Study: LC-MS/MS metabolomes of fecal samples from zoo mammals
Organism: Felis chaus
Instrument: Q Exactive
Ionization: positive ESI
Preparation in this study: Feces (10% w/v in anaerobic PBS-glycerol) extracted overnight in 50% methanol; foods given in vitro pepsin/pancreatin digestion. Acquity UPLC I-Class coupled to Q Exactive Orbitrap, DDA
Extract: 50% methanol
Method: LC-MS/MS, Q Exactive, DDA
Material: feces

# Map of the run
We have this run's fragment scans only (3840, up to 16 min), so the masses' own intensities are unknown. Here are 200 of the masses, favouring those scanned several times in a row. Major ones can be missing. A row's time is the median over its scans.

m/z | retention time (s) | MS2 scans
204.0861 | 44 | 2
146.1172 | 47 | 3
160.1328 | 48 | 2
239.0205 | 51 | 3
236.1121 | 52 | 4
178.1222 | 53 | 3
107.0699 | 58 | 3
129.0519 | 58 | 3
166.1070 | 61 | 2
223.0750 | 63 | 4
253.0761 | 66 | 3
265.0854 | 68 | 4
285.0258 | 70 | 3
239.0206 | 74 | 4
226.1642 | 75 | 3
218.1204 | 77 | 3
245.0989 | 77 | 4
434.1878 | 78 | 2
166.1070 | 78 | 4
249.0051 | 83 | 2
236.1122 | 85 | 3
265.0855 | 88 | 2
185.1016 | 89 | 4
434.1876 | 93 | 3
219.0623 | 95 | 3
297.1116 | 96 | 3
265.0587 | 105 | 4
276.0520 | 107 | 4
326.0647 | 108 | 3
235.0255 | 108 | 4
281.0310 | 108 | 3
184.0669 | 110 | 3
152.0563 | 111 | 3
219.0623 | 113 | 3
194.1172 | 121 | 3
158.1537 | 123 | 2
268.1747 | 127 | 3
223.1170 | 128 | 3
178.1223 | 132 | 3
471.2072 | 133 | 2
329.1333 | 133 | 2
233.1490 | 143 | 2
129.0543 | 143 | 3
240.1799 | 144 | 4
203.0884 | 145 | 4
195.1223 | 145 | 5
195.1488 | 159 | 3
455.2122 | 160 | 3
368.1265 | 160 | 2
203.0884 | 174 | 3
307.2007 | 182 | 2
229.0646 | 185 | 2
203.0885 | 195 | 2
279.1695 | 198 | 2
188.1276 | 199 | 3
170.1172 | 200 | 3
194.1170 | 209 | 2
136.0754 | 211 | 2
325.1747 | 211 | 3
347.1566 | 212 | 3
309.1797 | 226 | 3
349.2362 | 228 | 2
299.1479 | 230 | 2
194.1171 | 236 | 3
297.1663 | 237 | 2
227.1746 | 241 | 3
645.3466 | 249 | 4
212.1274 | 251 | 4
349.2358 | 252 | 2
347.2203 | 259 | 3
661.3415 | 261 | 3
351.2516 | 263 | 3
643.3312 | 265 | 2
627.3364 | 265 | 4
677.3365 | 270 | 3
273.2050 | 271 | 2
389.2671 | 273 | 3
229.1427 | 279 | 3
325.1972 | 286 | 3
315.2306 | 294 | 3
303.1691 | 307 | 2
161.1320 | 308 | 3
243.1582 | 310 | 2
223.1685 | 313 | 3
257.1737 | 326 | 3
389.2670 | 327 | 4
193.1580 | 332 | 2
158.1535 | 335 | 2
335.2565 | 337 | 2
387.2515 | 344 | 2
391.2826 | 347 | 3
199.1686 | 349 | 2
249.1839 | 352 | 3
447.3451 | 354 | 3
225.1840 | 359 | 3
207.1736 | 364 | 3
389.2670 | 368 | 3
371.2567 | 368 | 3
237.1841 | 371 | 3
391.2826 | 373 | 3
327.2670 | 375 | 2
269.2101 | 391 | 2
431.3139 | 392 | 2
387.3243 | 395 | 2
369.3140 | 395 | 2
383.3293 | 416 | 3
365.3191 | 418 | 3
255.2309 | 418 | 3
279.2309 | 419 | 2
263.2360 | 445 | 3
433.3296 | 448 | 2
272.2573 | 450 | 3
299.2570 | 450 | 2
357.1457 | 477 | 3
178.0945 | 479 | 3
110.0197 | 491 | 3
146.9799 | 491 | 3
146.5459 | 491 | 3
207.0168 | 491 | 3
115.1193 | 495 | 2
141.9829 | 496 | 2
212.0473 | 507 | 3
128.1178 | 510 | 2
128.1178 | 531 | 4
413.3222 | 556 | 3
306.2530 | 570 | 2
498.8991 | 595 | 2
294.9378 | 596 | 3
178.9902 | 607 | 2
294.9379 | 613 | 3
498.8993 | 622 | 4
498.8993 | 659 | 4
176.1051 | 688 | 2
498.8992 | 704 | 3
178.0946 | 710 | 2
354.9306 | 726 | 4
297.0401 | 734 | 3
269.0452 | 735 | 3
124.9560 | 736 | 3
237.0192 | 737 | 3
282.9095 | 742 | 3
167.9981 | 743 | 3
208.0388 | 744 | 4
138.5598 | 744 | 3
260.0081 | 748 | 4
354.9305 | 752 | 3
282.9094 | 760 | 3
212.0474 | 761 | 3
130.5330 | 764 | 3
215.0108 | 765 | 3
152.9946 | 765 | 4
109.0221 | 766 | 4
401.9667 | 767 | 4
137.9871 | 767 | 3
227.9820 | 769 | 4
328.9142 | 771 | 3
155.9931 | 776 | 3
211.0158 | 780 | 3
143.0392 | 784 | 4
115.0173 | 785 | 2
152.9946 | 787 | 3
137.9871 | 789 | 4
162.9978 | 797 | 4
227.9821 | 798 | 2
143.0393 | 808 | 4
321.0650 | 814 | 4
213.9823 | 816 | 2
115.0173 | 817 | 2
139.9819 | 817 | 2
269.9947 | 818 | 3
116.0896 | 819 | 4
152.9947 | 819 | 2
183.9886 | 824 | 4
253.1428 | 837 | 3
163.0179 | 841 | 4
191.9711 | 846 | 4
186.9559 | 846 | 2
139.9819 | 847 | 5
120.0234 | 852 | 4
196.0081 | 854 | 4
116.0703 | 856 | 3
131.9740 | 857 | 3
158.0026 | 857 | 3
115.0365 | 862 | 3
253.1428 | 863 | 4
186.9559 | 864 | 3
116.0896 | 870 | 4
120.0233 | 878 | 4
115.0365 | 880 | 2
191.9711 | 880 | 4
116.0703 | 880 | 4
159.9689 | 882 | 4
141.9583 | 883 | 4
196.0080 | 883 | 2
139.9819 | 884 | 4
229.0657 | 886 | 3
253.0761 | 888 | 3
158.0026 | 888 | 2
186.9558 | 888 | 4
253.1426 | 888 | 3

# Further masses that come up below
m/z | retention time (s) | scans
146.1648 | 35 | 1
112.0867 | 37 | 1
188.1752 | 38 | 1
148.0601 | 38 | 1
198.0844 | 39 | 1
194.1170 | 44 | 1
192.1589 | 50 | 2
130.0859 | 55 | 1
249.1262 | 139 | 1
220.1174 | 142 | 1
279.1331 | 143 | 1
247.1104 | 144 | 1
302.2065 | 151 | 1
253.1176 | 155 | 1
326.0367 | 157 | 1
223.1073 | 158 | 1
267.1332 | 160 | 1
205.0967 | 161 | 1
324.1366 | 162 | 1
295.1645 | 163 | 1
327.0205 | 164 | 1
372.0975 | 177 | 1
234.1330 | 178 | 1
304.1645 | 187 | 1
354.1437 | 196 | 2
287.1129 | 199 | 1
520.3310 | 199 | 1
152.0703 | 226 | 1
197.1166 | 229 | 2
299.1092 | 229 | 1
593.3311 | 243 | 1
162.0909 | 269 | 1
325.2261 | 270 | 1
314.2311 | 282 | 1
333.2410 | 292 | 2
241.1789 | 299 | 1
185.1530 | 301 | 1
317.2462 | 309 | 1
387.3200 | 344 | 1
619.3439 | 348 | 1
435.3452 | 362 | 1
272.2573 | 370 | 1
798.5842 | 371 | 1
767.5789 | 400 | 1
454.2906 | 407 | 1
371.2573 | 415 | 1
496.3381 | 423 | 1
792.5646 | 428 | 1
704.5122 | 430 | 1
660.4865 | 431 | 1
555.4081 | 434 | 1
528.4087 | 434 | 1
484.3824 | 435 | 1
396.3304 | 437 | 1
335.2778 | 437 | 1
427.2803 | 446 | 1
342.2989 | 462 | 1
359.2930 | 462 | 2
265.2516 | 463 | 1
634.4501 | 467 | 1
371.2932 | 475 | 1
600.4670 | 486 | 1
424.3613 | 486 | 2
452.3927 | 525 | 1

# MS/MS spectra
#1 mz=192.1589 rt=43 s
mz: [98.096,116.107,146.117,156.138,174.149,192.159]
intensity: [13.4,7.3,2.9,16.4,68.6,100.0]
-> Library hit: Triisopropanolamine; C9H21NO3; [M+H]+; CC(O)CN(CC(C)O)CC(C)O.
Peak formulas, by exact mass:
  m/z 98.096 C6H12N+
  m/z 116.107 C6H14NO+
  m/z 156.138 C9H18NO+
  m/z 174.149 C9H20NO2+
  m/z 192.159 C9H22NO3+ precursor

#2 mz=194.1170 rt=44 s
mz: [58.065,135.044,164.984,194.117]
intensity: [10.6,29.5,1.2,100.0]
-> [M]+ of C11H16NO2; best candidate, uncertain: (3-carboxyphenyl)methyl-trimethylazanium, C[N+](C)(C)Cc1cccc(C(=O)O)c1.
Ranked candidates:
  (3-carboxyphenyl)methyl-trimethylazanium, C[N+](C)(C)Cc1cccc(C(=O)O)c1 as [M]+ 58%
  (4-carboxyphenyl)methyl-trimethylazanium, C[N+](C)(C)Cc1ccc(C(=O)O)cc1 as [M]+ 15%
  1,3-Benzodioxolylbutanamine, CCC(N)Cc1ccc2c(c1)OCO2 as [M+H]+ 4%
  none of these 23%
Peak formulas, by exact mass:
  m/z 58.065 C3H8N+
  m/z 135.044 C8H7O2+
  m/z 194.117 C11H16NO2+ precursor

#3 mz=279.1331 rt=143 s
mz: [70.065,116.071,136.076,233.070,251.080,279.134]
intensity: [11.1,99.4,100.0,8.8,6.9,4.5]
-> C14H18N2O4, seen as [M+H]+. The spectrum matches tyrosyl-proline, NC(Cc1ccc(O)cc1)C(=O)N1CCCC1C(=O)O (MSI level 2). Class: Organic acids and derivatives / Carboxylic acids and derivatives.
Peak formulas, by exact mass:
  m/z 70.065 C4H8N+ pyrrolinium (proline/pyrrolidine immonium)
  m/z 116.071 C5H10NO2+ (piece *N1CCCC1C(=O)O)
  m/z 136.076 C8H10NO+ tyrosine immonium
  m/z 279.134 C14H19N2O4+ precursor

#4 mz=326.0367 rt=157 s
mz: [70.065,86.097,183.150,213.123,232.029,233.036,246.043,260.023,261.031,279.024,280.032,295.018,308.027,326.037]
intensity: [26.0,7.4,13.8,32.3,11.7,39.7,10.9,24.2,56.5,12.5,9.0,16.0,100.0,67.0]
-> Likely Urothion, CSc1c(C(O)CO)sc2nc3nc(N)[nH]c(=O)c3nc12 (C11H11N5O3S2, [M+H]+). Likely class: Pteridines and derivatives.
Ranked candidates for C11H11N5O3S2 [M+H]+:
  Urothion, CSc1c(C(O)CO)sc2nc3nc(N)[nH]c(=O)c3nc12 75%
  none of these 25%
Peak formulas, by exact mass:
  m/z 70.065 C4H8N+
  m/z 232.029 C9H6N5OS+
  m/z 233.036 C9H7N5OS+•
  m/z 246.043 C10H8N5OS+
  m/z 260.023 C10H6N5O2S+
  m/z 261.031 C10H7N5O2S+•
  m/z 279.024 C10H9N5OS2+•
  m/z 280.032 C10H10N5OS2+
  m/z 295.018 C10H9N5O2S2+•
  m/z 308.027 C11H10N5O2S2+
  m/z 326.037 C11H12N5O3S2+ precursor

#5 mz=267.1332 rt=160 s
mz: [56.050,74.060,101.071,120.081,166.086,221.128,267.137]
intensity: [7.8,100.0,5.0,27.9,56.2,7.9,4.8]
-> Level 2: H-Thr-Phe-OH | C13H18N2O4 | [M+H]+ | CC(O)C(N)C(=O)NC(Cc1ccccc1)C(=O)O. Compound class: Organic acids and derivatives / Carboxylic acids and derivatives.
Peak formulas, by exact mass:
  m/z 56.050 C3H6N+
  m/z 74.060 C3H8NO+
  m/z 101.071 C4H9N2O+
  m/z 120.081 C8H10N+ phenylalanine immonium
  m/z 166.086 C9H12NO2+ (piece *NC(Cc1ccccc1)C(=O)O)
  m/z 221.128 C12H17N2O2+
  m/z 267.137 C13H19N2O4+ precursor

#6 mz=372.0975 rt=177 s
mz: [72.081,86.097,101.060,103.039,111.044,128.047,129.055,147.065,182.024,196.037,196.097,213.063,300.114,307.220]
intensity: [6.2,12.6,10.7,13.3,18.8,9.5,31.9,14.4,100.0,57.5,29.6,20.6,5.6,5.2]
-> Tentative: Ampicillin (C16H19N3O4S, [M+Na]+), N(=C(O)C(N)c1ccccc1)C1C(=O)N2C1SC(C)(C)C2C(=O)O, or a close isomer. Compound class: Organoheterocyclic compounds / Lactams.
Peak formulas, by exact mass:
  m/z 128.047 C7H7NNa+
  m/z 196.037 C10H7NNaO2+
  m/z 213.063 C10H10N2NaO2+
  m/z 300.114 C14H19N3NaOS+

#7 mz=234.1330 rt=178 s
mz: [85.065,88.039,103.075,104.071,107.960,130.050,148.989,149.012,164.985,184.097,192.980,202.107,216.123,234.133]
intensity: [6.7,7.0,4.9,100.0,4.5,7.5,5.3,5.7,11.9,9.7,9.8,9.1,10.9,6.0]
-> [M+H]+ of C10H19NO5; best candidate, uncertain: Methyl pantothenate, COC(=O)CCNC(=O)C(O)C(C)(C)CO. Likely class: Carboxylic acids and derivatives.
Ranked candidates for C10H19NO5 [M+H]+:
  Methyl pantothenate, COC(=O)CCNC(=O)C(O)C(C)(C)CO 62%
  none of these 38%
Peak formulas, by exact mass:
  m/z 85.065 C5H9O+
  m/z 88.039 C3H6NO2+
  m/z 103.075 C5H11O2+
  m/z 104.071 C4H10NO2+
  m/z 130.050 C5H8NO3+
  m/z 184.097 C9H14NO3+
  m/z 202.107 C9H16NO4+
  m/z 216.123 C10H18NO4+
  m/z 234.133 C10H20NO5+ precursor

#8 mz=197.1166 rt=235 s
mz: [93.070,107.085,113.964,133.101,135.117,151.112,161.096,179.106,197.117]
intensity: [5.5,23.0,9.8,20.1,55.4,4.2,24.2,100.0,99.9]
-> Loliolide, C11H16O3, [M+H]+, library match (level 2). SMILES CC1(C)CC(O)CC2(C)OC(=O)C=C12. (Organoheterocyclic compounds > Benzofurans).
Peak formulas, by exact mass:
  m/z 93.070 C7H9+
  m/z 107.085 C8H11+
  m/z 133.101 C10H13+
  m/z 135.117 C10H15+
  m/z 151.112 C10H15O+
  m/z 161.096 C11H13O+
  m/z 179.106 C11H15O2+
  m/z 197.117 C11H17O3+ precursor

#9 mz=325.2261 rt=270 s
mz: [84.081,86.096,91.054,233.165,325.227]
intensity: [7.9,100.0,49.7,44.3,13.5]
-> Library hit: Denatonium; C21H29N2O; [M]+; CC[N+](CC)(CC(=O)Nc1c(C)cccc1C)Cc1ccccc1. (Organic acids and derivatives / Carboxylic acids and derivatives).
Peak formulas, by exact mass:
  m/z 84.081 C5H10N+
  m/z 86.096 C5H12N+
  m/z 91.054 C7H7+ benzyl/tropylium
  m/z 233.165 C14H21N2O+
  m/z 325.227 C21H29N2O+ precursor

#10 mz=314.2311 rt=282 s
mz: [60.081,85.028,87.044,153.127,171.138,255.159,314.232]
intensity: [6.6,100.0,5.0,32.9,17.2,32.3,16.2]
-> acylcarnitine; CAR 10:1; C17H31NO4; [M+H]+.
Peak formulas, by exact mass:
  m/z 60.081 C3H10N+
  m/z 85.028 C4H5O2+
  m/z 87.044 C4H7O2+
  m/z 153.127 C10H17O+
  m/z 171.138 C10H19O2+
  m/z 255.159 C14H23O4+
  m/z 314.232 C17H32NO4+ precursor

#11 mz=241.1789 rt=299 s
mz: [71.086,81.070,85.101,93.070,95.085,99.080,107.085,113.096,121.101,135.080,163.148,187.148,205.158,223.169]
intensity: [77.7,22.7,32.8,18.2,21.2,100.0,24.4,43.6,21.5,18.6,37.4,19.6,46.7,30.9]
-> Tentatively the lipid FA 14:2;O (C14H24O3, [M+H]+).
Peak formulas, by exact mass:
  m/z 71.086 C5H11+
  m/z 81.070 C6H9+
  m/z 85.101 C6H13+
  m/z 93.070 C7H9+
  m/z 95.085 C7H11+
  m/z 99.080 C6H11O+
  m/z 107.085 C8H11+
  m/z 113.096 C7H13O+
  m/z 121.101 C9H13+
  m/z 163.148 C12H19+
  m/z 187.148 C14H19+
  m/z 205.158 C14H21O+
  m/z 223.169 C14H23O2+

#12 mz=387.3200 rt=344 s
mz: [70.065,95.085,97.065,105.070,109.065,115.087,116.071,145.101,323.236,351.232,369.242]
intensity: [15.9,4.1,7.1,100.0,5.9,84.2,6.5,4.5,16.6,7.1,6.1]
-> [M+H]+ of C21H42N2O4; a weak lead is 3-hydroxyhexadecanoyl ornithine, CCCCCCCCCCCCCC(O)CC(=O)NC(CCCN)C(=O)O or something close to it. Likely class: Carboxylic acids and derivatives.
Ranked candidates for C21H42N2O4 [M+H]+:
  3-hydroxyhexadecanoyl ornithine, CCCCCCCCCCCCCC(O)CC(=O)NC(CCCN)C(=O)O 16%
  none of these 84%
Peak formulas, by exact mass:
  m/z 70.065 C4H8N+
  m/z 95.085 C7H11+
  m/z 97.065 C6H9O+
  m/z 105.070 C8H9+
  m/z 109.065 C7H9O+
  m/z 115.087 C5H11N2O+
  m/z 116.071 C5H10NO2+
  m/z 145.101 C11H13+

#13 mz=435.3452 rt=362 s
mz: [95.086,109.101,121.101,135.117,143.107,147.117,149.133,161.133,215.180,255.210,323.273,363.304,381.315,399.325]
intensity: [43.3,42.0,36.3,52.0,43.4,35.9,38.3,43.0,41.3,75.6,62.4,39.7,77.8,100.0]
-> [M+H-H2O]+ of C27H48O5; probably Latimerol, CC(CCCC(CO)CO)C1CCC2C3C(O)CC4CC(O)CCC4(C)C3CC(O)C12C or a near isomer. Likely class: Steroids and steroid derivatives.
Peak formulas, by exact mass:
  m/z 95.086 C7H11+
  m/z 109.101 C8H13+
  m/z 121.101 C9H13+
  m/z 135.117 C10H15+
  m/z 143.107 C8H15O2+
  m/z 147.117 C11H15+
  m/z 149.133 C11H17+
  m/z 161.133 C12H17+
  m/z 215.180 C16H23+
  m/z 323.273 C24H35+
  m/z 363.304 C27H39+
  m/z 381.315 C27H41O+
  m/z 399.325 C27H43O2+

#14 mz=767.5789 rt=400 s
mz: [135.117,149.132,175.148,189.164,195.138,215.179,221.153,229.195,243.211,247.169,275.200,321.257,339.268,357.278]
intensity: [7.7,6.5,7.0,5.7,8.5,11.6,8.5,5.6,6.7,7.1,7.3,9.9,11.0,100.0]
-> [M+H]+ of C48H78O7; a weak lead is CC(CCC(=O)OC1CCC2(C)C(CCC3C2CC(O)C2(C)C(C(C)CCC(=O)O)CCC32)C1)C1CCC2C3CCC4CC(O)CCC4(C)C3CC(O)C12C or something close to it. Likely class: Steroids and steroid derivatives.
Peak formulas, by exact mass:
  m/z 135.117 C10H15+
  m/z 149.132 C11H17+
  m/z 175.148 C13H19+
  m/z 189.164 C14H21+
  m/z 195.138 C12H19O2+
  m/z 215.179 C16H23+
  m/z 221.153 C14H21O2+
  m/z 229.195 C17H25+
  m/z 243.211 C18H27+
  m/z 247.169 C16H23O2+
  m/z 275.200 C18H27O2+
  m/z 321.257 C24H33+
  m/z 339.268 C24H35O+
  m/z 357.278 C24H37O2+

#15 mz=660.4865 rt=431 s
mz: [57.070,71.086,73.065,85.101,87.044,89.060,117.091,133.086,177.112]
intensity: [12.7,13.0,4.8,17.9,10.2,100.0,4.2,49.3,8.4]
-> [M+NH4]+ of C32H66O12; a weak lead is CCCCCCCCCCOCCOCCOCCOCCOCCOCCOCCOCCOCCOCCOCCO or something close to it. Likely class: Organooxygen compounds.
Peak formulas, by exact mass:
  m/z 57.070 C4H9+
  m/z 71.086 C5H11+
  m/z 73.065 C4H9O+
  m/z 85.101 C6H13+
  m/z 87.044 C4H7O2+
  m/z 89.060 C4H9O2+
  m/z 117.091 C6H13O2+
  m/z 133.086 C6H13O3+
  m/z 177.112 C8H17O4+

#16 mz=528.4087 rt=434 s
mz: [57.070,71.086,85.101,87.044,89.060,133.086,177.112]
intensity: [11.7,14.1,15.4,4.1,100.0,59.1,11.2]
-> [M+NH4]+ of C26H54O9; probably CCCCCCCCCCOCCOCCOCCOCCOCCOCCOCCOCCO or a near isomer. Likely class: Organooxygen compounds.
Peak formulas, by exact mass:
  m/z 57.070 C4H9+
  m/z 71.086 C5H11+
  m/z 85.101 C6H13+
  m/z 87.044 C4H7O2+
  m/z 89.060 C4H9O2+
  m/z 133.086 C6H13O3+
  m/z 177.112 C8H17O4+

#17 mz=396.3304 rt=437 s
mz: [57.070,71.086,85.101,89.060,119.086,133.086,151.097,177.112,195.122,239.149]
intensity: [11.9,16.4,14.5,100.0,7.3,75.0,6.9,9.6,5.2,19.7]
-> [M+NH4]+ of C20H42O6; a weak lead is 2-[2-[2-[2-(2-decoxyethoxy)ethoxy]ethoxy]ethoxy]ethanol, CCCCCCCCCCOCCOCCOCCOCCOCCO or something close to it. Likely class: Organooxygen compounds.
Peak formulas, by exact mass:
  m/z 57.070 C4H9+
  m/z 71.086 C5H11+
  m/z 85.101 C6H13+
  m/z 89.060 C4H9O2+
  m/z 119.086 C9H11+
  m/z 133.086 C6H13O3+
  m/z 151.097 C6H15O4+
  m/z 177.112 C8H17O4+
  m/z 195.122 C8H19O5+
  m/z 239.149 C10H23O6+

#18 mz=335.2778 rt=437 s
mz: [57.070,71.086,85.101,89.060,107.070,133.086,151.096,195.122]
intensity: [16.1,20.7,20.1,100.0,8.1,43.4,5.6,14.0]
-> [M+H]+ of C18H38O5; a weak lead is 2-[2-[2-(2-decoxyethoxy)ethoxy]ethoxy]ethanol, CCCCCCCCCCOCCOCCOCCOCCO or something close to it. Likely class: Organooxygen compounds.
Peak formulas, by exact mass:
  m/z 57.070 C4H9+
  m/z 71.086 C5H11+
  m/z 85.101 C6H13+
  m/z 107.070 C4H11O3+
  m/z 151.096 C6H15O4+
  m/z 195.122 C8H19O5+

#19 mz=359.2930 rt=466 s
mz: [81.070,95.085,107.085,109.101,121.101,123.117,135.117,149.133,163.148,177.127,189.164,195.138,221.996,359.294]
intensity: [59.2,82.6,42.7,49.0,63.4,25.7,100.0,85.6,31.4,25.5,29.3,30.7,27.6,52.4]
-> C24H40O3, seen as [M+H-H2O]+. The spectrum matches Lithocholic acid, CC(CCC(=O)O)C1CCC2C3CCC4CC(O)CCC4(C)C3CCC12C (MSI level 2). Class: Lipids and lipid-like molecules / Steroids and steroid derivatives.
Peak formulas, by exact mass:
  m/z 81.070 C6H9+
  m/z 95.085 C7H11+
  m/z 107.085 C8H11+
  m/z 109.101 C8H13+
  m/z 121.101 C9H13+
  m/z 123.117 C9H15+
  m/z 135.117 C10H15+
  m/z 149.133 C11H17+
  m/z 163.148 C12H19+
  m/z 177.127 C12H17O+
  m/z 189.164 C14H21+
  m/z 195.138 C12H19O2+
  m/z 359.294 C24H39O2+ precursor

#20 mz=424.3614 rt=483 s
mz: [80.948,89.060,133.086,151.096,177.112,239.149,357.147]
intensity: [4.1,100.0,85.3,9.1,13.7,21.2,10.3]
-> [M+NH4]+ of C22H46O6; probably Laureth-5, CCCCCCCCCCCCOCCOCCOCCOCCOCCO or a near isomer. Likely class: Organooxygen compounds.
Ranked candidates for C22H46O6 [M+NH4]+:
  Laureth-5, CCCCCCCCCCCCOCCOCCOCCOCCOCCO 48%
  CCCCCCCCCCC(C)OCCOCCOCCOCCOCCO 17%
  CCCCCCCCCC(CC)OCCOCCOCCOCCOCCO 9%
  CCCCCCCC(CCCC)OCCOCCOCCOCCOCCO 4%
  none of these 22%
Peak formulas, by exact mass:
  m/z 151.096 C6H15O4+
  m/z 239.149 C10H23O6+

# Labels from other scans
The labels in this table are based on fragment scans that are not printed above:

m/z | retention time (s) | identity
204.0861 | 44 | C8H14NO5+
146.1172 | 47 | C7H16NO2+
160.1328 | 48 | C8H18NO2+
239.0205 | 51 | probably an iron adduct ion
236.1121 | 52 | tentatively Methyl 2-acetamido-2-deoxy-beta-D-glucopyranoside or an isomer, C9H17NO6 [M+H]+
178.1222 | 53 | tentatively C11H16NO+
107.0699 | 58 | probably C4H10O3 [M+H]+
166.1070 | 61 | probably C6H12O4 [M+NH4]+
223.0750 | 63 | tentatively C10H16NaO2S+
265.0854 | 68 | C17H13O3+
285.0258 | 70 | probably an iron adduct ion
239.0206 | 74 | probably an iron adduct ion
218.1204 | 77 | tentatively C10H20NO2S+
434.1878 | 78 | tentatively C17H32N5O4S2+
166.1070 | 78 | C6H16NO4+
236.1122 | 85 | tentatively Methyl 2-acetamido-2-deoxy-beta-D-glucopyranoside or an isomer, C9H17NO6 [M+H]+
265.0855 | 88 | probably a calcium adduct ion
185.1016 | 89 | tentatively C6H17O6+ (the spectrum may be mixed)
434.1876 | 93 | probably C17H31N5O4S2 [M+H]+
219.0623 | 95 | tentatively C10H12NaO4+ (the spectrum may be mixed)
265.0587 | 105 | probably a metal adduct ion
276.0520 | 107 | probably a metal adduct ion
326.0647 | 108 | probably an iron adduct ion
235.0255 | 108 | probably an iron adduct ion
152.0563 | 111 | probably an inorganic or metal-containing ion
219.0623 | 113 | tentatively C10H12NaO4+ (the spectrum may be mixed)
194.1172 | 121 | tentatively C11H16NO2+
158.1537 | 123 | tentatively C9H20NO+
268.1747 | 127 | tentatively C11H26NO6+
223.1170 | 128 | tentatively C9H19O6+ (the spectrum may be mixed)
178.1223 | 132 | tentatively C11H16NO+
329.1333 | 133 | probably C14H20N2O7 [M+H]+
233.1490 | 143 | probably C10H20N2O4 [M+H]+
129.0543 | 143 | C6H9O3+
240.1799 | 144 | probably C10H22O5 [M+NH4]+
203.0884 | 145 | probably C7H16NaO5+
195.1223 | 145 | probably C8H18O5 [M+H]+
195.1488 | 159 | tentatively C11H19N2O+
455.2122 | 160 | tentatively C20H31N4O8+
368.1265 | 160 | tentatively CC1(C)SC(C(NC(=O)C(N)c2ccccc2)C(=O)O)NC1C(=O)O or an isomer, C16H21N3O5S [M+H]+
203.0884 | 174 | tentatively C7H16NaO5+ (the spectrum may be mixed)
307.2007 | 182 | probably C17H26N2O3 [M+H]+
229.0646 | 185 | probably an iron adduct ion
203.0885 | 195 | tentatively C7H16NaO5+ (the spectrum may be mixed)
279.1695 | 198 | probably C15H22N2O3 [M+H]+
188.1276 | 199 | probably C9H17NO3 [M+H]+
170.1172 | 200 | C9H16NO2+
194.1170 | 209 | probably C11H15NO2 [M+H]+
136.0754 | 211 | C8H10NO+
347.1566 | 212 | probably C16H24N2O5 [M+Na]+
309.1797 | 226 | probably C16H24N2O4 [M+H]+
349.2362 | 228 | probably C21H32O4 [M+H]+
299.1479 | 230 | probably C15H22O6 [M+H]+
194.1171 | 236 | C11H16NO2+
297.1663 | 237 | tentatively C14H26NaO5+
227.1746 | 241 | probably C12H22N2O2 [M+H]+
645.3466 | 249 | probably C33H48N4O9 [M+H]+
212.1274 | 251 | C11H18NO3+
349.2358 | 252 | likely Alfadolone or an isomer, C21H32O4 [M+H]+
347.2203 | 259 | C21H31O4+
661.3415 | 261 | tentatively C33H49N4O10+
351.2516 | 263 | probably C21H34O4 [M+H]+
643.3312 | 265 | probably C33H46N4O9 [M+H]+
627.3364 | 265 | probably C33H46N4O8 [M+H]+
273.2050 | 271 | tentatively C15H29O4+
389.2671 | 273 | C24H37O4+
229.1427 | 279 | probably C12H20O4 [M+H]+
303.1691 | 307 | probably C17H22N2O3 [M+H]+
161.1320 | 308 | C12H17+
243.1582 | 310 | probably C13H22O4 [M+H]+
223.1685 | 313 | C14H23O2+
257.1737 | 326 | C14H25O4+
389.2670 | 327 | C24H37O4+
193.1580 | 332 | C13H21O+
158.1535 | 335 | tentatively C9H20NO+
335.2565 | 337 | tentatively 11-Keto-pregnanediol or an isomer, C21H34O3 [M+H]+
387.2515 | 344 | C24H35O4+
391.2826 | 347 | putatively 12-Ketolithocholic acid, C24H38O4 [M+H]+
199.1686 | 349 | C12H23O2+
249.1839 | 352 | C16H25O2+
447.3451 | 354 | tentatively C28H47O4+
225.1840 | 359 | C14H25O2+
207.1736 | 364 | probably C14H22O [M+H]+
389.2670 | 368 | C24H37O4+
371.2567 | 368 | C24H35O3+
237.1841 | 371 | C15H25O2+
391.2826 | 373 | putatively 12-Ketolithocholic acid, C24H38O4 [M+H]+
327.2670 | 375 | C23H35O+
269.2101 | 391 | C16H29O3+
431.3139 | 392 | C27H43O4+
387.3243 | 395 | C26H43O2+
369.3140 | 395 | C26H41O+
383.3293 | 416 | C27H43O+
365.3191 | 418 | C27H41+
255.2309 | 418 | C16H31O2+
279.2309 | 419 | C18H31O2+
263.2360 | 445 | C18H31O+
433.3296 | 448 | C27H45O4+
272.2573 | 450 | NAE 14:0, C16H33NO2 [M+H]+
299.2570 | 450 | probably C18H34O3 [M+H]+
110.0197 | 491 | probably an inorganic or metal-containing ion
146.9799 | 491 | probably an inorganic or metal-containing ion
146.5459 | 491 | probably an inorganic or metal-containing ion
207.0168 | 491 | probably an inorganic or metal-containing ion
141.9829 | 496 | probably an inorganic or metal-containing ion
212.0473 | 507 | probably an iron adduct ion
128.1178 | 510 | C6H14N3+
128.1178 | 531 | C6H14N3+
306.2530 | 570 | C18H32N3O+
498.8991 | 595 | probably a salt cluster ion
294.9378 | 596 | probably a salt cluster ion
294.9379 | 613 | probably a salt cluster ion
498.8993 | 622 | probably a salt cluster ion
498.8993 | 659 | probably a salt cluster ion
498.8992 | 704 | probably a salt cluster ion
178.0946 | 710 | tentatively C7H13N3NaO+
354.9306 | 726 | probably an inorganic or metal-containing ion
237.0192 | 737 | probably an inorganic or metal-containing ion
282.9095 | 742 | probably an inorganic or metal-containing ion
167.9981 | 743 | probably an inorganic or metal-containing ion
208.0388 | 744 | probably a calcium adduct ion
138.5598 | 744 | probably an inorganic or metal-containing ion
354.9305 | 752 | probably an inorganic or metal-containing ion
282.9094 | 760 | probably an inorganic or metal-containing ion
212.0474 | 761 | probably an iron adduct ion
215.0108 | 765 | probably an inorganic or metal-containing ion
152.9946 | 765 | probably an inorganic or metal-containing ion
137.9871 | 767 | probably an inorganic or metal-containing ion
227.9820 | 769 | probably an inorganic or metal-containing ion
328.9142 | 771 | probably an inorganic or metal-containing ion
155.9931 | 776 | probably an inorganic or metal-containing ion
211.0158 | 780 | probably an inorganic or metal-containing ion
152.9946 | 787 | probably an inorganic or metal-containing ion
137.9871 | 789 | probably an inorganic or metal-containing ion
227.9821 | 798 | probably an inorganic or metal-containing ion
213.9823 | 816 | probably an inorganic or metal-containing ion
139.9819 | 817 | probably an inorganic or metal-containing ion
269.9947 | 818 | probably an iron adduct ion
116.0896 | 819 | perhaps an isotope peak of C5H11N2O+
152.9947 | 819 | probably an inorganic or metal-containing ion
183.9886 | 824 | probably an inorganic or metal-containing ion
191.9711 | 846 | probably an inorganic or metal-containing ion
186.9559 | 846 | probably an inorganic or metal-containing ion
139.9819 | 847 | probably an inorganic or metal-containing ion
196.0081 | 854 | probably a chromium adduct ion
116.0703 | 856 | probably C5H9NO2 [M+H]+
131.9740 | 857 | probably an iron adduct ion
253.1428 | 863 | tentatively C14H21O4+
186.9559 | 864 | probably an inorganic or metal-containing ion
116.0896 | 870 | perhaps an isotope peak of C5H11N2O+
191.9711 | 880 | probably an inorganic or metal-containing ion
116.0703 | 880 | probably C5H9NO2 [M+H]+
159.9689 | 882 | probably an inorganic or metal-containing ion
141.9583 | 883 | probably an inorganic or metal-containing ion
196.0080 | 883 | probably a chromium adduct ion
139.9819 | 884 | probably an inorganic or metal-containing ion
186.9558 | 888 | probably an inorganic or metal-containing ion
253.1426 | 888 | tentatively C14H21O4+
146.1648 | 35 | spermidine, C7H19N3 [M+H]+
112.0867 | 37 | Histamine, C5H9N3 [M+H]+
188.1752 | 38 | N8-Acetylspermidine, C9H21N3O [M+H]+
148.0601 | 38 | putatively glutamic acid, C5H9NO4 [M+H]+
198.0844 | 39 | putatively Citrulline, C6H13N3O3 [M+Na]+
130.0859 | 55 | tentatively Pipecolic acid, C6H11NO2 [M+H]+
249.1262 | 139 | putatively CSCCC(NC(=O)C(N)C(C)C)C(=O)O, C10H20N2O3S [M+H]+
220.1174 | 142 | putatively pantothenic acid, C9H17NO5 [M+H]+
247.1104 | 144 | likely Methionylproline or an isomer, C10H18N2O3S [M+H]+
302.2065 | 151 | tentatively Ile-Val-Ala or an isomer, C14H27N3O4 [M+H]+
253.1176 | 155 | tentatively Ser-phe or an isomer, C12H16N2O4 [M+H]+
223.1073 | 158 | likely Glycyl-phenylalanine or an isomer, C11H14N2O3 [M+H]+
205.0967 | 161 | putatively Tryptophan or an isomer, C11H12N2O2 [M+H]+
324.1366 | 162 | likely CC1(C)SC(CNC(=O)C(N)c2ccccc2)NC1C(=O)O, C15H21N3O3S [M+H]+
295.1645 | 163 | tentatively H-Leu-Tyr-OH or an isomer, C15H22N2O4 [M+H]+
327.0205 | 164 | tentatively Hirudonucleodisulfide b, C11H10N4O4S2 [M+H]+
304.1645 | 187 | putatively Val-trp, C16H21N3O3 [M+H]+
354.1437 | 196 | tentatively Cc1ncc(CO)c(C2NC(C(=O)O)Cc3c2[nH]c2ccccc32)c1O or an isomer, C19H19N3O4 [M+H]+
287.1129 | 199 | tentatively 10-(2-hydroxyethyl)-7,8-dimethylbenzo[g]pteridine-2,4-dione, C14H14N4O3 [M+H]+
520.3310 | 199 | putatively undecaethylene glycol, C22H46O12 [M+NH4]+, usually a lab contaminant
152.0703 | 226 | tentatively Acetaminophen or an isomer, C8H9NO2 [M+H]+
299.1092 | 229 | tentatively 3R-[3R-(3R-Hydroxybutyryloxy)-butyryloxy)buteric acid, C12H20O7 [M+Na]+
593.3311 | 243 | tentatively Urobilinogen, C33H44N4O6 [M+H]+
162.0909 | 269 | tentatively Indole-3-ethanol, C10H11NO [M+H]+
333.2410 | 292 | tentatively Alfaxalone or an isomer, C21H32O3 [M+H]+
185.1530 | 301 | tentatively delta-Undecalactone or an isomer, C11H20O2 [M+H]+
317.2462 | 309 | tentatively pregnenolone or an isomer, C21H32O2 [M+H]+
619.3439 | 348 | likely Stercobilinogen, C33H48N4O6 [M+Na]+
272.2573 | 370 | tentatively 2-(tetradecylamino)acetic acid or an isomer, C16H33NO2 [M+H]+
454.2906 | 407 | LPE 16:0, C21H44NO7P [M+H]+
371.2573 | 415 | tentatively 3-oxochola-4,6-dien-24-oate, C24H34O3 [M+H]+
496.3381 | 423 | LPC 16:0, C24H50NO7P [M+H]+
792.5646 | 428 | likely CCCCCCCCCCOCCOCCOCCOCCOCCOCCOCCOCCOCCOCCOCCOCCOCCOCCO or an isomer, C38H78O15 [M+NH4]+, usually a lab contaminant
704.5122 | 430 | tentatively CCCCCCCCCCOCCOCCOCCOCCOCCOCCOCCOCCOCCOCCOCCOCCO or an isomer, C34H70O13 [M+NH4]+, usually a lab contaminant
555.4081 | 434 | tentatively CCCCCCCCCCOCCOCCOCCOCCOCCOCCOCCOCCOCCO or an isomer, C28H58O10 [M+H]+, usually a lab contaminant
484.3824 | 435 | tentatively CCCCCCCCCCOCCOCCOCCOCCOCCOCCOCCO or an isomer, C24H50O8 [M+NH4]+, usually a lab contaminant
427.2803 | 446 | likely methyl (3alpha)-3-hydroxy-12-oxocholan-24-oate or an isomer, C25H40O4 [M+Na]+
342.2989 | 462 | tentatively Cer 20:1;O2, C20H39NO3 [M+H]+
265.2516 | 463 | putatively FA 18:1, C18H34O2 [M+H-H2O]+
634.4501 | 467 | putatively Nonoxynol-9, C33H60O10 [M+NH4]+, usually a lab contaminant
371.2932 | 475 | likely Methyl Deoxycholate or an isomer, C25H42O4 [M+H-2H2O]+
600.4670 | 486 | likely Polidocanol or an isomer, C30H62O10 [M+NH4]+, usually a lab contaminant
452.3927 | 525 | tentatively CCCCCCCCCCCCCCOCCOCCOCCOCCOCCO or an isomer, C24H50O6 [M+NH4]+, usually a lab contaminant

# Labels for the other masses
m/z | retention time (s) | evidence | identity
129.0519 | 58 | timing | probably [M+Na]+ of the molecule that gives 107.0699 (C4H10O3)
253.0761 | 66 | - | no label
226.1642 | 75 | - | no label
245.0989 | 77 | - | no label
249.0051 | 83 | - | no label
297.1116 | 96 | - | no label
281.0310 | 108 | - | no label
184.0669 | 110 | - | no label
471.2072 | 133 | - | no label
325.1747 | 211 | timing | probably [M+H]+ of the molecule that gives 347.1566 (C16H24N2O5)
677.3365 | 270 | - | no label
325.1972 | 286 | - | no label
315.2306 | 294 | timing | probably [M+H-H2O]+ of the molecule that gives 333.2410 (tentatively Alfaxalone or an isomer)
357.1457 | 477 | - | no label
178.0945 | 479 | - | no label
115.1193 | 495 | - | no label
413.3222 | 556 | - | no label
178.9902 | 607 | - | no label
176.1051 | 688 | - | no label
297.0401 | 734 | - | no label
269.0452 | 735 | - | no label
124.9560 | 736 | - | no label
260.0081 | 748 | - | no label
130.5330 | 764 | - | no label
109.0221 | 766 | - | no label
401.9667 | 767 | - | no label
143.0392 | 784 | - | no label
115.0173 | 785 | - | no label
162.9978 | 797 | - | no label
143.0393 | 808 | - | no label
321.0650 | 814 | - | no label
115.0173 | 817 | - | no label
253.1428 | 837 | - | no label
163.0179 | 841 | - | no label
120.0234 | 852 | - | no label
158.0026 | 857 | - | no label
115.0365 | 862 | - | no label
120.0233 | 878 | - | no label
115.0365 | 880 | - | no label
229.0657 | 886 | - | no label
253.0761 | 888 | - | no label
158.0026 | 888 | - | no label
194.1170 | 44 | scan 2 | tentatively (3-carboxyphenyl)methyl-trimethylazanium, C11H16NO2 [M]+
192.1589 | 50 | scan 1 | putatively Triisopropanolamine, C9H21NO3 [M+H]+, usually a lab contaminant
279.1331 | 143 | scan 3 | putatively tyrosyl-proline, C14H18N2O4 [M+H]+
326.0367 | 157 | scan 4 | likely Urothion, C11H11N5O3S2 [M+H]+
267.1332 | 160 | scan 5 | putatively H-Thr-Phe-OH, C13H18N2O4 [M+H]+
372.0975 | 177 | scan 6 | tentatively Ampicillin or an isomer, C16H19N3O4S [M+Na]+
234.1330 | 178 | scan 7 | tentatively Methyl pantothenate, C10H19NO5 [M+H]+
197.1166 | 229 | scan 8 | putatively Loliolide, C11H16O3 [M+H]+
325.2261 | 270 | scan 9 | putatively Denatonium, C21H29N2O [M]+, usually a lab contaminant
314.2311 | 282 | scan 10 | CAR 10:1, C17H31NO4 [M+H]+
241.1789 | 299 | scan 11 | tentatively FA 14:2;O, C14H24O3 [M+H]+
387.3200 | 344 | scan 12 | tentatively 3-hydroxyhexadecanoyl ornithine or an isomer, C21H42N2O4 [M+H]+
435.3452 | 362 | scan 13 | likely Latimerol or an isomer, C27H48O5 [M+H-H2O]+
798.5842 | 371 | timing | probably [2M+NH4]+ of the molecule that gives 391.2826 (putatively 12-Ketolithocholic acid)
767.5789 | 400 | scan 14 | tentatively CC(CCC(=O)OC1CCC2(C)C(CCC3C2CC(O)C2(C)C(C(C)CCC(=O)O)CCC32)C1)C1CCC2C3CCC4CC(O)CCC4(C)C3CC(O)C12C or an isomer, C48H78O7 [M+H]+
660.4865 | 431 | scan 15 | tentatively CCCCCCCCCCOCCOCCOCCOCCOCCOCCOCCOCCOCCOCCOCCO or an isomer, C32H66O12 [M+NH4]+, usually a lab contaminant
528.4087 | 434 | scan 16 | likely CCCCCCCCCCOCCOCCOCCOCCOCCOCCOCCOCCO or an isomer, C26H54O9 [M+NH4]+, usually a lab contaminant
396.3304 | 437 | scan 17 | tentatively 2-[2-[2-[2-(2-decoxyethoxy)ethoxy]ethoxy]ethoxy]ethanol or an isomer, C20H42O6 [M+NH4]+, usually a lab contaminant
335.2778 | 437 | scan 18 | tentatively 2-[2-[2-(2-decoxyethoxy)ethoxy]ethoxy]ethanol or an isomer, C18H38O5 [M+H]+, usually a lab contaminant
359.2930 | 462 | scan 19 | putatively Lithocholic acid, C24H40O3 [M+H-H2O]+
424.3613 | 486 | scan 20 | likely Laureth-5 or an isomer, C22H46O6 [M+NH4]+, usually a lab contaminant

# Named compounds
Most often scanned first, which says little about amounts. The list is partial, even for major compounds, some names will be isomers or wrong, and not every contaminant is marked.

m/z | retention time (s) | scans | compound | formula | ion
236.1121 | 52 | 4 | tentatively Methyl 2-acetamido-2-deoxy-beta-D-glucopyranoside or an isomer | C9H17NO6 | [M+H]+
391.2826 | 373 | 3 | putatively 12-Ketolithocholic acid | C24H38O4 | [M+H]+
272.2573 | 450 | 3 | NAE 14:0 | C16H33NO2 | [M+H]+
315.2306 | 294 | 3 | tentatively Alfaxalone or an isomer | C21H32O3 | probably [M+H-H2O]+
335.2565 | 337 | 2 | tentatively 11-Keto-pregnanediol or an isomer | C21H34O3 | [M+H]+
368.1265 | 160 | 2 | tentatively CC1(C)SC(C(NC(=O)C(N)c2ccccc2)C(=O)O)NC1C(=O)O or an isomer | C16H21N3O5S | [M+H]+
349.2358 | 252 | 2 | likely Alfadolone or an isomer | C21H32O4 | [M+H]+
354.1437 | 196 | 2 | tentatively Cc1ncc(CO)c(C2NC(C(=O)O)Cc3c2[nH]c2ccccc32)c1O or an isomer | C19H19N3O4 | [M+H]+
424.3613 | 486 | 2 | likely Laureth-5 or an isomer, usually a lab contaminant | C22H46O6 | [M+NH4]+
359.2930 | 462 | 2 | putatively Lithocholic acid | C24H40O3 | [M+H-H2O]+
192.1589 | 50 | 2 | putatively Triisopropanolamine, usually a lab contaminant | C9H21NO3 | [M+H]+
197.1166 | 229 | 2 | putatively Loliolide | C11H16O3 | [M+H]+
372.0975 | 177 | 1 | tentatively Ampicillin or an isomer | C16H19N3O4S | [M+Na]+
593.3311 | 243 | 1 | tentatively Urobilinogen | C33H44N4O6 | [M+H]+
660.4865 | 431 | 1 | tentatively CCCCCCCCCCOCCOCCOCCOCCOCCOCCOCCOCCOCCOCCOCCO or an isomer, usually a lab contaminant | C32H66O12 | [M+NH4]+
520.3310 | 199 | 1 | putatively undecaethylene glycol, usually a lab contaminant | C22H46O12 | [M+NH4]+
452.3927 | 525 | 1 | tentatively CCCCCCCCCCCCCCOCCOCCOCCOCCOCCO or an isomer, usually a lab contaminant | C24H50O6 | [M+NH4]+
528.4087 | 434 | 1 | likely CCCCCCCCCCOCCOCCOCCOCCOCCOCCOCCOCCO or an isomer, usually a lab contaminant | C26H54O9 | [M+NH4]+
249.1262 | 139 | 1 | putatively CSCCC(NC(=O)C(N)C(C)C)C(=O)O | C10H20N2O3S | [M+H]+
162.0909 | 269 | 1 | tentatively Indole-3-ethanol | C10H11NO | [M+H]+
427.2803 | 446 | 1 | likely methyl (3alpha)-3-hydroxy-12-oxocholan-24-oate or an isomer | C25H40O4 | [M+Na]+
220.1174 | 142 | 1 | putatively pantothenic acid | C9H17NO5 | [M+H]+
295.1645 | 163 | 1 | tentatively H-Leu-Tyr-OH or an isomer | C15H22N2O4 | [M+H]+
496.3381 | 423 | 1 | LPC 16:0 | C24H50NO7P | [M+H]+
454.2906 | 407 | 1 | LPE 16:0 | C21H44NO7P | [M+H]+
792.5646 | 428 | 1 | likely CCCCCCCCCCOCCOCCOCCOCCOCCOCCOCCOCCOCCOCCOCCOCCOCCOCCO or an isomer, usually a lab contaminant | C38H78O15 | [M+NH4]+
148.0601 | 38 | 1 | putatively glutamic acid | C5H9NO4 | [M+H]+
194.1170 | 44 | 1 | tentatively (3-carboxyphenyl)methyl-trimethylazanium | C11H16NO2 | [M]+
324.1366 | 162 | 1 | likely CC1(C)SC(CNC(=O)C(N)c2ccccc2)NC1C(=O)O | C15H21N3O3S | [M+H]+
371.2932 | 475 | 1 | likely Methyl Deoxycholate or an isomer | C25H42O4 | [M+H-2H2O]+
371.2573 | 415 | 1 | tentatively 3-oxochola-4,6-dien-24-oate | C24H34O3 | [M+H]+
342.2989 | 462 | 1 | tentatively Cer 20:1;O2 | C20H39NO3 | [M+H]+
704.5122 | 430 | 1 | tentatively CCCCCCCCCCOCCOCCOCCOCCOCCOCCOCCOCCOCCOCCOCCOCCO or an isomer, usually a lab contaminant | C34H70O13 | [M+NH4]+
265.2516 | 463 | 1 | putatively FA 18:1 | C18H34O2 | [M+H-H2O]+
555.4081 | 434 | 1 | tentatively CCCCCCCCCCOCCOCCOCCOCCOCCOCCOCCOCCOCCO or an isomer, usually a lab contaminant | C28H58O10 | [M+H]+
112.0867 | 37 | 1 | Histamine | C5H9N3 | [M+H]+
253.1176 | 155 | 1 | tentatively Ser-phe or an isomer | C12H16N2O4 | [M+H]+
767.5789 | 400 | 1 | tentatively CC(CCC(=O)OC1CCC2(C)C(CCC3C2CC(O)C2(C)C(C(C)CCC(=O)O)CCC32)C1)C1CCC2C3CCC4CC(O)CCC4(C)C3CC(O)C12C or an isomer | C48H78O7 | [M+H]+
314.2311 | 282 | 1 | CAR 10:1 | C17H31NO4 | [M+H]+
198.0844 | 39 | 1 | putatively Citrulline | C6H13N3O3 | [M+Na]+
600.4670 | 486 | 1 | likely Polidocanol or an isomer, usually a lab contaminant | C30H62O10 | [M+NH4]+
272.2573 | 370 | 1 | tentatively 2-(tetradecylamino)acetic acid or an isomer | C16H33NO2 | [M+H]+
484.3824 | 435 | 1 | tentatively CCCCCCCCCCOCCOCCOCCOCCOCCOCCOCCO or an isomer, usually a lab contaminant | C24H50O8 | [M+NH4]+
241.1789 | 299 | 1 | tentatively FA 14:2;O | C14H24O3 | [M+H]+
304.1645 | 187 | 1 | putatively Val-trp | C16H21N3O3 | [M+H]+
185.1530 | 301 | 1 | tentatively delta-Undecalactone or an isomer | C11H20O2 | [M+H]+
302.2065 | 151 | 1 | tentatively Ile-Val-Ala or an isomer | C14H27N3O4 | [M+H]+
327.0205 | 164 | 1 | tentatively Hirudonucleodisulfide b | C11H10N4O4S2 | [M+H]+
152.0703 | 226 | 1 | tentatively Acetaminophen or an isomer | C8H9NO2 | [M+H]+
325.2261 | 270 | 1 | putatively Denatonium, usually a lab contaminant | C21H29N2O | [M]+
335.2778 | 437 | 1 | tentatively 2-[2-[2-(2-decoxyethoxy)ethoxy]ethoxy]ethanol or an isomer, usually a lab contaminant | C18H38O5 | [M+H]+
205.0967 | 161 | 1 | putatively Tryptophan or an isomer | C11H12N2O2 | [M+H]+
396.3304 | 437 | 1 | tentatively 2-[2-[2-[2-(2-decoxyethoxy)ethoxy]ethoxy]ethoxy]ethanol or an isomer, usually a lab contaminant | C20H42O6 | [M+NH4]+
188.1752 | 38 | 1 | N8-Acetylspermidine | C9H21N3O | [M+H]+
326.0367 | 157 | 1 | likely Urothion | C11H11N5O3S2 | [M+H]+
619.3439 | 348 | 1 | likely Stercobilinogen | C33H48N4O6 | [M+Na]+
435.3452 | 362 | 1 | likely Latimerol or an isomer | C27H48O5 | [M+H-H2O]+
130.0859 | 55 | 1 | tentatively Pipecolic acid | C6H11NO2 | [M+H]+
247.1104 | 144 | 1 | likely Methionylproline or an isomer | C10H18N2O3S | [M+H]+
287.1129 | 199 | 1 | tentatively 10-(2-hydroxyethyl)-7,8-dimethylbenzo[g]pteridine-2,4-dione | C14H14N4O3 | [M+H]+
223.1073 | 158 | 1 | likely Glycyl-phenylalanine or an isomer | C11H14N2O3 | [M+H]+
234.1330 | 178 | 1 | tentatively Methyl pantothenate | C10H19NO5 | [M+H]+
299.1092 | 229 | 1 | tentatively 3R-[3R-(3R-Hydroxybutyryloxy)-butyryloxy)buteric acid | C12H20O7 | [M+Na]+
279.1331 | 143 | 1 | putatively tyrosyl-proline | C14H18N2O4 | [M+H]+
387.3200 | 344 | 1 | tentatively 3-hydroxyhexadecanoyl ornithine or an isomer | C21H42N2O4 | [M+H]+
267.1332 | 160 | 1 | putatively H-Thr-Phe-OH | C13H18N2O4 | [M+H]+
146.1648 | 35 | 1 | spermidine | C7H19N3 | [M+H]+
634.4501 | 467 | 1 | putatively Nonoxynol-9, usually a lab contaminant | C33H60O10 | [M+NH4]+
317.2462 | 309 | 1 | tentatively pregnenolone or an isomer | C21H32O2 | [M+H]+